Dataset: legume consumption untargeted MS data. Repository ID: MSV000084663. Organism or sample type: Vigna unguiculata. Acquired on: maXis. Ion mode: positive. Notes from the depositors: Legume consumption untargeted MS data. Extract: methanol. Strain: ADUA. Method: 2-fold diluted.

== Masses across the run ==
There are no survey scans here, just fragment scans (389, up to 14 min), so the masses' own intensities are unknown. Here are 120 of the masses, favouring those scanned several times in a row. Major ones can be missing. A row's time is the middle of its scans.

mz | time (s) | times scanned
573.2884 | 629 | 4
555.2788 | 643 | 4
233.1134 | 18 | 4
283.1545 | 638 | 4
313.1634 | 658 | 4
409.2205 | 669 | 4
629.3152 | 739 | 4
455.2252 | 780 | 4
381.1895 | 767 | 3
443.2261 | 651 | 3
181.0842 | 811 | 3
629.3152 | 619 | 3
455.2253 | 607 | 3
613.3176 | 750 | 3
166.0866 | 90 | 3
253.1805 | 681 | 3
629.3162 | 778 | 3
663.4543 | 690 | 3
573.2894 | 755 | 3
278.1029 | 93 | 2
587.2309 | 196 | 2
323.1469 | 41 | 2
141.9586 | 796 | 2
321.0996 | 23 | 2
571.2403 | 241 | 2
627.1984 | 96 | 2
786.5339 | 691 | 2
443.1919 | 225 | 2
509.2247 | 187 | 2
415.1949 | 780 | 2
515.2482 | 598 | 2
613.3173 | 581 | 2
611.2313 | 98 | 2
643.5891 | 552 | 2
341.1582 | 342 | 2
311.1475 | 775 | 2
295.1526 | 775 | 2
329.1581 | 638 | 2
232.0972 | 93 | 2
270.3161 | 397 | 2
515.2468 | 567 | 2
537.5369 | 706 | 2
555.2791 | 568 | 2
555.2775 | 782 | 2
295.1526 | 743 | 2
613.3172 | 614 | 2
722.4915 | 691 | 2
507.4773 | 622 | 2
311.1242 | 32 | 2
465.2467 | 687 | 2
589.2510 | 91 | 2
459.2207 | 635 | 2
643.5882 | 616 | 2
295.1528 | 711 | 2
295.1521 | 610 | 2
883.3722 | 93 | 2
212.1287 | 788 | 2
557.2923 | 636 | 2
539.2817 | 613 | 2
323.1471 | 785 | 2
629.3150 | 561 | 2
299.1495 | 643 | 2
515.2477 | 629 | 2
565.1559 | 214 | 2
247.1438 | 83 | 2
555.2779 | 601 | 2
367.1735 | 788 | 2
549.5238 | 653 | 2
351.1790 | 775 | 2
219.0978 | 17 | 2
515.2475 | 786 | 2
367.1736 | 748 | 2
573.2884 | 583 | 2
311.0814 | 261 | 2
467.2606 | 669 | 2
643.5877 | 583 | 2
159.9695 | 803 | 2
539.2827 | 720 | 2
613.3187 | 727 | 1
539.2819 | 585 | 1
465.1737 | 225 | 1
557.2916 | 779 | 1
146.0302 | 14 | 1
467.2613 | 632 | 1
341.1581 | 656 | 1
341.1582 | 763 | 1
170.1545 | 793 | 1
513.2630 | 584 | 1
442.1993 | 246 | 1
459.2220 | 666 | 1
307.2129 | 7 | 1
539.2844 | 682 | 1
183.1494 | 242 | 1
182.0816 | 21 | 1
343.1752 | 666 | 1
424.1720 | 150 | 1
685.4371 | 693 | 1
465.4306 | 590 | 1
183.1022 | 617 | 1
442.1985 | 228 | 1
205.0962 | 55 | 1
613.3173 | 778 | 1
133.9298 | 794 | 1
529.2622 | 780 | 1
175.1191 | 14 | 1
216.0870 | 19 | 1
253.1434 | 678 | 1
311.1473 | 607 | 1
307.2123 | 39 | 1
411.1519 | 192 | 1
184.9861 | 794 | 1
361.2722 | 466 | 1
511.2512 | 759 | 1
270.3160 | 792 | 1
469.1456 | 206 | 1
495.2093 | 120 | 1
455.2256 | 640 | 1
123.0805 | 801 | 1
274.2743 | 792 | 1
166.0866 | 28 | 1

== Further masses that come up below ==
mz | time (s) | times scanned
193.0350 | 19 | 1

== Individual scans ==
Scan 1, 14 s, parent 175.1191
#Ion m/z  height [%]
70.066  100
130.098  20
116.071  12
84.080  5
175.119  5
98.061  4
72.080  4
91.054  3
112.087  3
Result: [M+H]+ of C6H14N4O2, probably Arginine, NC(N)=NCCCC(N)C(=O)O. Likely class: Carboxylic acids and derivatives.
Possible structures for C6H14N4O2 [M+H]+ (probability): Arginine, NC(N)=NCCCC(N)C(=O)O, p=84%; not listed, p=16%
Peaks: 70.066 C4H8N+; 84.080 C5H10N+ (CH5N3O2 lost); 116.071 C5H10NO2+ (piece *CCCC(N)C(=O)O); 130.098 C5H12N3O+ (CH3NO lost); 175.119 precursor

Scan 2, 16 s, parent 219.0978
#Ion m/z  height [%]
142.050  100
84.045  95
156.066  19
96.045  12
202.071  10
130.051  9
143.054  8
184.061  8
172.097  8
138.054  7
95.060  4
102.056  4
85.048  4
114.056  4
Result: Tentatively 5-amino-2-(2-carboxyethylamino)-5-oxopentanoic acid, NC(=O)CCC(NCCC(=O)O)C(=O)O (C8H14N2O5, [M+H]+). Likely class: Carboxylic acids and derivatives.
Possible structures for C8H14N2O5 [M+H]+ (probability): 5-amino-2-(2-carboxyethylamino)-5-oxopentanoic acid, NC(=O)CCC(NCCC(=O)O)C(=O)O, p=64%; gamma-glutamyl-beta-alanine, NC(CCC(=O)NCCC(=O)O)C(=O)O, p=3%; not listed, p=33%
Peaks: 84.045 C4H6NO+; 96.045 C5H6NO+; 130.051 C5H8NO3+ (C3H7NO2 lost); 138.054 C7H8NO2+; 142.050 C6H8NO3+ (C2H7NO2 lost); 156.066 C7H10NO3+ (CH5NO2 lost); 184.061 C8H10NO4+ (H2O + NH3 lost); 202.071 C8H12NO5+ (NH3 lost)

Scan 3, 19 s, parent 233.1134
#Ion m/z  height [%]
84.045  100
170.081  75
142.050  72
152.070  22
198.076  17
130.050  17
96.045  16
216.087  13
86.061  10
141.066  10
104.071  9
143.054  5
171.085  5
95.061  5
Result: Ion C9H17N2O5+, likely [M+H]+ of C9H16N2O5; structure open.
Possible structures for C9H16N2O5 [M+H]+ (probability): 5-amino-2-(2-carboxypropylamino)-5-oxopentanoic acid, CC(CNC(CCC(N)=O)C(=O)O)C(=O)O, p=18%; CC(CNC(=O)CCC(N)C(=O)O)C(=O)O, p=7%; gamma-Glutamyl-GABA, NC(CCC(=O)NCCCC(=O)O)C(=O)O, p=3%; not listed, p=72%
Peaks: 84.045 C4H6NO+; 86.061 C4H8NO+; 95.061 C5H7N2+; 96.045 C5H6NO+; 104.071 C4H10NO2+; 130.050 C5H8NO3+; 141.066 C6H9N2O2+ (C3H8O3 lost); 142.050 C6H8NO3+ (C3H9NO2 lost); 152.070 C8H10NO2+; 170.081 C8H12NO3+ (CH5NO2 lost); 198.076 C9H12NO4+ (H2O + NH3 lost); 216.087 C9H14NO5+ (NH3 lost)

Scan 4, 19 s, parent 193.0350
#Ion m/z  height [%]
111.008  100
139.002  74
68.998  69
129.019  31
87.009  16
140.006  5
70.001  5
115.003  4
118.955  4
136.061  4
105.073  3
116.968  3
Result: C6H8O7, seen as [M+H]+. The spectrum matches Citric acid, O=C(O)CC(O)(CC(=O)O)C(=O)O (MSI level 2). No standard was run, so an isomer is possible.
Peaks: 68.998 C3HO2+; 87.009 C3H3O3+; 111.008 C5H3O3+; 115.003 C4H3O4+ (C2H6O3 lost); 129.019 C5H5O4+ (CH2O2 + H2O lost)

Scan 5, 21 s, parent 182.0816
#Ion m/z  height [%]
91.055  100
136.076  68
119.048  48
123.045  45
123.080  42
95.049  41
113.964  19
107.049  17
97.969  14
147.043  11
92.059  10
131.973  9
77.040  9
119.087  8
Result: [M+H]+ of C9H11NO3, probably Tyrosine, NC(Cc1ccc(O)cc1)C(=O)O.
Possible structures for C9H11NO3 [M+H]+ (probability): Tyrosine, NC(Cc1ccc(O)cc1)C(=O)O, p=87%; not listed, p=13%
Peaks: 77.040 C6H5+ phenyl; 91.055 C7H7+ benzyl/tropylium; 95.049 C6H7O+ (piece *c1ccc(O)cc1); 107.049 C7H7O+ hydroxybenzyl; 136.076 C8H10NO+ tyrosine immonium

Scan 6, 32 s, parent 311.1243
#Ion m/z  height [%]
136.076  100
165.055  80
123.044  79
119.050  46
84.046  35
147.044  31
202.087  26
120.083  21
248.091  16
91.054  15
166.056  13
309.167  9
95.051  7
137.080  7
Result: [M+H]+ of C14H18N2O6. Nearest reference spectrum Glutamyltyrosine, NC(CCC(=O)NC(Cc1ccc(O)cc1)C(=O)O)C(=O)O; the fit is partial, so an isomer is as likely.
Peaks: 84.046 C4H6NO+; 91.054 C7H7+; 95.051 C6H7O+; 119.050 C8H7O+; 136.076 C8H10NO+; 147.044 C9H7O2+; 165.055 C9H9O3+; 202.087 C12H12NO2+

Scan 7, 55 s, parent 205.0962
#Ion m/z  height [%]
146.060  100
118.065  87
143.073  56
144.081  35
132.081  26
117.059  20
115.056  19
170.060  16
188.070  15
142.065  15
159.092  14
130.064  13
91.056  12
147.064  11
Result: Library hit: Tryptophan; C11H12N2O2; [M+H]+; c1ccc2c(CC(N)C(=O)O)c[nH]c2c1.
Peaks: 91.056 C7H7+; 115.056 C9H7+ (C2H6N2O2 lost); 118.065 C8H8N+ (piece *c1c[nH]c2ccccc12); 132.081 C9H10N+ (piece *Cc1c[nH]c2ccccc12); 142.065 C10H8N+ (CH5NO2 lost); 144.081 C10H10N+ (CH3NO2 lost); 146.060 C9H8NO+ (C2H5NO lost); 159.092 C10H11N2+ tryptophan immonium; 170.060 C11H8NO+ (H2O + NH3 lost); 188.070 C11H10NO2+ (NH3 lost)

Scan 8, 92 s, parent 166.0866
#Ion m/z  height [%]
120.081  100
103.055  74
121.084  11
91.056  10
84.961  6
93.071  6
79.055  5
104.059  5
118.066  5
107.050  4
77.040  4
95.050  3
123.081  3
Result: [M+H]+, C9H11NO2, NC(Cc1ccccc1)C(=O)O, Phenylalanine [level 2] Stereochemistry is not determined.
Peaks: 79.055 C6H7+ (piece *c1ccccc1); 91.056 C7H7+ benzyl/tropylium; 93.071 C7H9+ (piece *Cc1ccccc1); 95.050 C6H7O+ (C3H5NO lost); 103.055 C8H7+ (CH5NO2 lost); 107.050 C7H7O+ (C2H5NO lost); 118.066 C8H8N+ (CH4O2 lost); 120.081 C8H10N+ phenylalanine immonium

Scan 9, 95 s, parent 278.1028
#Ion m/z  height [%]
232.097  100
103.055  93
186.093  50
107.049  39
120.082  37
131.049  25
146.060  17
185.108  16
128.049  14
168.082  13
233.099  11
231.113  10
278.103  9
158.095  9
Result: Ion C14H16NO5+, likely [M+H]+ of C14H15NO5; structure open.
Possible structures (probability): O=C(O)C1CCC(=O)N1C(Cc1ccccc1)C(=O)O as [M+H]+ (in silico), p=15%; O=C(O)C1CC(=O)N(C(Cc2ccccc2)C(=O)O)C1 as [M+H]+, p=8%; 2-[[(1R)-1-carboxy-2-phenylethyl]amino]pentanedioic acid, O=C(O)CCC(NC(Cc1ccccc1)C(=O)O)C(=O)O as [M+H-H2O]+, p=3%; not listed, p=74%
Peaks: 103.055 C8H7+; 107.049 C7H7O+; 120.082 C8H10N+; 128.049 C9H6N+; 131.049 C9H7O+; 146.060 C9H8NO+; 168.082 C12H10N+; 186.093 C12H12NO+ (C2H4O4 lost); 232.097 C13H14NO3+ (CH2O2 lost); 278.103 precursor

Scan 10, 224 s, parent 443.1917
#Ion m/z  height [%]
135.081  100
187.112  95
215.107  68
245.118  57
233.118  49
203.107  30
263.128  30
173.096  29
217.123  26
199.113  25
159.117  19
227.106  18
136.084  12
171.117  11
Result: Ion C21H31O10+, likely [M+H]+ of C21H30O10; structure open. Likely class: Prenol lipids.
Possible structures for C21H30O10 [M+H]+ (probability): CC(C=CC1(O)C(C)=CC(=O)CC1(C)COC1OC(CO)C(O)C(O)C1O)=CC(=O)O, p=8%; CC(C=CC1(O)C(COC2OC(CO)C(O)C(O)C2O)=CC(=O)CC1(C)C)=CC(=O)O, p=5%; not listed, p=87%
Peaks: 135.081 C9H11O+; 159.117 C12H15+; 171.117 C13H15+; 173.096 C12H13O+; 187.112 C13H15O+; 199.113 C14H15O+; 203.107 C13H15O2+; 215.107 C14H15O2+; 217.123 C14H17O2+; 227.106 C15H15O2+; 233.118 C14H17O3+; 245.118 C15H17O3+; 263.128 C15H19O4+

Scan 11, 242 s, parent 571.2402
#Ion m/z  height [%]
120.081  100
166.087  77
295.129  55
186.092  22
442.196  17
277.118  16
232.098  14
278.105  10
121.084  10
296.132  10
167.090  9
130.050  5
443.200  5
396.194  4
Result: Ion C28H35N4O9+, likely [M+H]+ of C28H34N4O9; structure open.
Possible structures for C28H34N4O9 [M+H]+ (probability): NC(CCC(=O)NC(Cc1ccccc1)C(=O)NC(CCC(=O)NC(Cc1ccccc1)C(=O)O)C(=O)O)C(=O)O (in silico), p=22%; not listed, p=78%
Peaks: 120.081 C8H10N+; 130.050 C5H8NO3+; 166.087 C9H12NO2+; 186.092 C12H12NO+; 232.098 C13H14NO3+; 278.105 C14H16NO5+; 396.194 C22H26N3O4+

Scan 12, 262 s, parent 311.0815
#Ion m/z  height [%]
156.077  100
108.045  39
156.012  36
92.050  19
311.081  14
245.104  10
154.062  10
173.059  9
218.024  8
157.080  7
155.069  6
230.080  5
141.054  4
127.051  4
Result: [M+H]+ of C12H14N4O4S, probably Sulfadimethoxine, COc1cc(NS(=O)(=O)c2ccc(N)cc2)nc(OC)n1. Likely class: Benzene and substituted derivatives.
Possible structures for C12H14N4O4S [M+H]+ (probability): Sulfadimethoxine, COc1cc(NS(=O)(=O)c2ccc(N)cc2)nc(OC)n1, p=71%; sulphamoprine, COc1cc(OC)nc(NS(=O)(=O)c2ccc(N)cc2)n1, p=9%; Sulfadoxine, COc1ncnc(NS(=O)(=O)c2ccc(N)cc2)c1OC, p=5%; not listed, p=15%
Peaks: 92.050 C6H6N+ (piece *c1ccc(N)cc1); 108.045 C6H6NO+; 154.062 C6H8N3O2+ (piece *Nc1cc(OC)nc(OC)n1); 156.012 C6H6NO2S+ (piece *S(=O)(=O)c1ccc(N)cc1); 156.077 C6H10N3O2+ (piece *Nc1cc(OC)nc(OC)n1); 218.024 C6H8N3O4S+ (piece *S(=O)(=O)Nc1cc(OC)nc(OC)n1); 245.104 C12H13N4O2+ (H2O2S lost); 311.081 precursor

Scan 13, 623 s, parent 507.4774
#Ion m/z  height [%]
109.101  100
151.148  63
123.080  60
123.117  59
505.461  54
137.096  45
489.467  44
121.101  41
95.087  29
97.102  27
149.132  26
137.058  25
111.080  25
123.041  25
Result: Formula only (level 4): C33H62O3, [M+H]+.
Peaks: 95.087 C7H11+; 97.102 C7H13+; 109.101 C8H13+; 111.080 C7H11O+; 123.117 C9H15+; 149.132 C11H17+; 151.148 C11H19+; 489.467 C33H61O2+ (H2O lost)

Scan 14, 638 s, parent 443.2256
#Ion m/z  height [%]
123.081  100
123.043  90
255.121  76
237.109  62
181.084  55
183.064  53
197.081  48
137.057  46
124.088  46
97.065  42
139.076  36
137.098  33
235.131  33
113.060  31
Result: Ion C20H36NaO9+, likely [M+Na]+ of C20H36O9; structure open.
Peaks: 97.065 C6H9O+; 113.060 C6H9O2+; 139.076 C8H11O2+

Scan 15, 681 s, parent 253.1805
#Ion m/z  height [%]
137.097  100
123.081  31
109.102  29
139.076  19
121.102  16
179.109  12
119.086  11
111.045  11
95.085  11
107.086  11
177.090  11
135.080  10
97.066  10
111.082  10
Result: Ion C15H25O3+, likely [M+H]+ of C15H24O3; structure open.
Peaks: 95.085 C7H11+; 97.066 C6H9O+; 107.086 C8H11+; 109.102 C8H13+; 111.045 C6H7O2+; 111.082 C7H11O+; 119.086 C9H11+; 135.080 C9H11O+; 139.076 C8H11O2+

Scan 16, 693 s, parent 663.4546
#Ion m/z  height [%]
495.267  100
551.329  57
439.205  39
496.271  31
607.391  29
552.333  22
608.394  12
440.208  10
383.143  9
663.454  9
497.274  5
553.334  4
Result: [M+H]+, C42H63O4P, CC(C)(C)c1ccc(OP(=O)(Oc2ccc(C(C)(C)C)cc2C(C)(C)C)Oc2ccc(C(C)(C)C)cc2C(C)(C)C)c(C(C)(C)C)c1, Tris(2,4-di-tert-butylphenyl)phosphate [level 2].
Peaks: 383.143 C22H24O4P+; 439.205 C26H32O4P+; 495.267 C30H40O4P+; 551.329 C34H48O4P+; 607.391 C38H56O4P+ (C4H8 lost); 663.454 precursor

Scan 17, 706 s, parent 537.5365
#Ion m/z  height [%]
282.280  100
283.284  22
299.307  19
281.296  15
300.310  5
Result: [M+H]+ of C34H68N2O2; a weak lead is N-[2-(hexadecanoylamino)ethyl]hexadecanamide, CCCCCCCCCCCCCCCC(=O)NCCNC(=O)CCCCCCCCCCCCCCC or something close to it.
Peaks: 281.296 C18H37N2+; 282.280 C18H36NO+; 299.307 C18H39N2O+

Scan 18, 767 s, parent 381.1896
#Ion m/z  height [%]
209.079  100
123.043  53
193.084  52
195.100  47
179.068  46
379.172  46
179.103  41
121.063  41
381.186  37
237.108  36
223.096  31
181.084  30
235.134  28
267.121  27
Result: Ion C18H30NaO7+, likely [M+Na]+ of C18H30O7; structure open.
Peaks: 223.096 C10H16NaO4+; 267.121 C12H20NaO5+

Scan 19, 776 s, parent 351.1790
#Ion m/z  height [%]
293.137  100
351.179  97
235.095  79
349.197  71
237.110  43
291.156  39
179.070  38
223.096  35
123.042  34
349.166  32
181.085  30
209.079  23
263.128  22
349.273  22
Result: Ion C17H28NaO6+, likely [M+Na]+ of C17H28O6; structure open.
Peaks: 235.095 C11H16NaO4+; 293.137 C14H22NaO5+ (C3H6O lost); 351.179 precursor

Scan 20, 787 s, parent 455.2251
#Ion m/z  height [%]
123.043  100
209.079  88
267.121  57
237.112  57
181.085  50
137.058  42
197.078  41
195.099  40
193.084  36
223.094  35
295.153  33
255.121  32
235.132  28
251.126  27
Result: Ion C21H36NaO9+, likely [M+Na]+ of C21H36O9; structure open.
Peaks: 223.094 C10H16NaO4+; 251.126 C12H20NaO4+; 267.121 C12H20NaO5+

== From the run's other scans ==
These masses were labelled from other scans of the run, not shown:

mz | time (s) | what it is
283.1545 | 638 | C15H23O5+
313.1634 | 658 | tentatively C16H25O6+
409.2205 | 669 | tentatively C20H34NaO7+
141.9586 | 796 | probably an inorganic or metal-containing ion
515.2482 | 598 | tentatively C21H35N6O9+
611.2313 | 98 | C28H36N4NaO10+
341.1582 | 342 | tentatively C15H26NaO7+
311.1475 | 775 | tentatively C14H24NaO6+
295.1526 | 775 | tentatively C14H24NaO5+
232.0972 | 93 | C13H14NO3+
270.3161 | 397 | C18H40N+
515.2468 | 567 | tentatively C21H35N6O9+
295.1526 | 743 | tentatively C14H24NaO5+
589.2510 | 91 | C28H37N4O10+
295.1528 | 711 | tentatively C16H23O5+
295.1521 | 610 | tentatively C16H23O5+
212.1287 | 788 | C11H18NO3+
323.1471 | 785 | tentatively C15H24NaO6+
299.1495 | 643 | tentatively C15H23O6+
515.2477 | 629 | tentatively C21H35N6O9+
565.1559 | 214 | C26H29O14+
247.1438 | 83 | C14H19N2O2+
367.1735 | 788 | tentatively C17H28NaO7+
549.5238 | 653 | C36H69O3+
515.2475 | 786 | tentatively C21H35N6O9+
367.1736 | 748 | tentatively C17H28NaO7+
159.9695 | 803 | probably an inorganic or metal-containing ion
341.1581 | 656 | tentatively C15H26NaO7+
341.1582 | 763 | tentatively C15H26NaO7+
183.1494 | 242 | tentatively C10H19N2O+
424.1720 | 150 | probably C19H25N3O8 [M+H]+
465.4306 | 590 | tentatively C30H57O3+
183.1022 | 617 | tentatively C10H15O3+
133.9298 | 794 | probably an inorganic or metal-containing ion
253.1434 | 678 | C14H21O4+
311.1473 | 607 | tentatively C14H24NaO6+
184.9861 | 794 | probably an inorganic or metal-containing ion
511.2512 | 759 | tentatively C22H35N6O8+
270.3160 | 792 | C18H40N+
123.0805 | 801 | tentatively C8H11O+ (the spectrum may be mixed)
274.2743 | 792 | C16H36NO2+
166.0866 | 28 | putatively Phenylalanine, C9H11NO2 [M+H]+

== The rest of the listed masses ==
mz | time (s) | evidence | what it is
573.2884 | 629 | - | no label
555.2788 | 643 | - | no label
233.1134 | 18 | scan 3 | probably C9H16N2O5 [M+H]+
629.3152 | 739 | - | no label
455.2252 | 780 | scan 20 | probably C21H36O9 [M+Na]+
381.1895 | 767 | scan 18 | probably C18H30O7 [M+Na]+
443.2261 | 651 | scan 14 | probably C20H36O9 [M+Na]+
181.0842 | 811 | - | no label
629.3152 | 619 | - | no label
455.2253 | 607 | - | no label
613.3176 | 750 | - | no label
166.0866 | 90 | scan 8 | putatively Phenylalanine, C9H11NO2 [M+H]+
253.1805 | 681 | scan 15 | probably C15H24O3 [M+H]+
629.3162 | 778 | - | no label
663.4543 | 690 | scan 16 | putatively Tris(2,4-di-tert-butylphenyl)phosphate, C42H63O4P [M+H]+, usually a lab contaminant
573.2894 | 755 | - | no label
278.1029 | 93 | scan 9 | probably C14H15NO5 [M+H]+
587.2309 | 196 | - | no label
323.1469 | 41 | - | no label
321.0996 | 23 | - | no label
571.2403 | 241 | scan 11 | probably C28H34N4O9 [M+H]+
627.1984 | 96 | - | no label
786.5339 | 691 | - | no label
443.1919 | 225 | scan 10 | probably C21H30O10 [M+H]+
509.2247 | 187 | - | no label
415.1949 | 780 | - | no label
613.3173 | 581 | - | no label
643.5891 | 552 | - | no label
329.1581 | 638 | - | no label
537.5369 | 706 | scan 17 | tentatively N-[2-(hexadecanoylamino)ethyl]hexadecanamide or an isomer, C34H68N2O2 [M+H]+, usually a lab contaminant
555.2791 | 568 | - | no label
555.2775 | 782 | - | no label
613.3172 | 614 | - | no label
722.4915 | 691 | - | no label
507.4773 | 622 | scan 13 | probably C33H62O3 [M+H]+
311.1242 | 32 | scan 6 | tentatively Glutamyltyrosine or an isomer, C14H18N2O6 [M+H]+
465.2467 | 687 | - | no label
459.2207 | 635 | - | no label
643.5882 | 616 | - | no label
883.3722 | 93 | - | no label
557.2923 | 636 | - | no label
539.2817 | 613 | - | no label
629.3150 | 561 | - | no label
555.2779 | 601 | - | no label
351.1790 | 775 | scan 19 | probably C17H28O6 [M+Na]+
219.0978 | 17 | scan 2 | tentatively 5-amino-2-(2-carboxyethylamino)-5-oxopentanoic acid, C8H14N2O5 [M+H]+
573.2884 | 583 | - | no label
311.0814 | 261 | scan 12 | likely Sulfadimethoxine, C12H14N4O4S [M+H]+, often an added standard
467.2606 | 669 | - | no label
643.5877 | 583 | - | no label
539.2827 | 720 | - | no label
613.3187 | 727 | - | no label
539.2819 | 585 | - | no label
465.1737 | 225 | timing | probably [M+Na]+ of the molecule that gives 443.1919 (C21H30O10)
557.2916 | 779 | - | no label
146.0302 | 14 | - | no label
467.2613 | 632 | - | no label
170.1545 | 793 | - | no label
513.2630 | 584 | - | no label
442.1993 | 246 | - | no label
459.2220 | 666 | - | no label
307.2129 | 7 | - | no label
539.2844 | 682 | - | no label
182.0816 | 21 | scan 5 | likely Tyrosine, C9H11NO3 [M+H]+
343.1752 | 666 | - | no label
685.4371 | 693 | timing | probably [M+Na]+ of the molecule that gives 663.4543 (putatively Tris(2,4-di-tert-butylphenyl)phosphate), usually a lab contaminant
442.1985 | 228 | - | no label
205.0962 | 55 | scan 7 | putatively Tryptophan, C11H12N2O2 [M+H]+
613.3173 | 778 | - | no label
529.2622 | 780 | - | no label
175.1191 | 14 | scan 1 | likely Arginine, C6H14N4O2 [M+H]+
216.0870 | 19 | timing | probably [M+H-NH3]+ of the molecule that gives 233.1134 (C9H16N2O5)
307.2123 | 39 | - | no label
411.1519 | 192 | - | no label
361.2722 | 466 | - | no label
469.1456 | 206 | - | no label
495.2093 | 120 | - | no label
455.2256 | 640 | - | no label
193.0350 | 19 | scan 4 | putatively Citric acid, C6H8O7 [M+H]+

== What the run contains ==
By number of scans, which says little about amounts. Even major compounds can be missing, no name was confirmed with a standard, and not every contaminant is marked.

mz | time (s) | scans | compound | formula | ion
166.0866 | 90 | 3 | putatively Phenylalanine | C9H11NO2 | [M+H]+
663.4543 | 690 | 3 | putatively Tris(2,4-di-tert-butylphenyl)phosphate, usually a lab contaminant | C42H63O4P | [M+H]+
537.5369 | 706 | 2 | tentatively N-[2-(hexadecanoylamino)ethyl]hexadecanamide or an isomer, usually a lab contaminant | C34H68N2O2 | [M+H]+
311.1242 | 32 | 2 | tentatively Glutamyltyrosine or an isomer | C14H18N2O6 | [M+H]+
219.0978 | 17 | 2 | tentatively 5-amino-2-(2-carboxyethylamino)-5-oxopentanoic acid | C8H14N2O5 | [M+H]+
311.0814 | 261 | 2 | likely Sulfadimethoxine, often an added standard | C12H14N4O4S | [M+H]+
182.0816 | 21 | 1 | likely Tyrosine | C9H11NO3 | [M+H]+
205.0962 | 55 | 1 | putatively Tryptophan | C11H12N2O2 | [M+H]+
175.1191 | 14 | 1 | likely Arginine | C6H14N4O2 | [M+H]+
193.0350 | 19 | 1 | putatively Citric acid | C6H8O7 | [M+H]+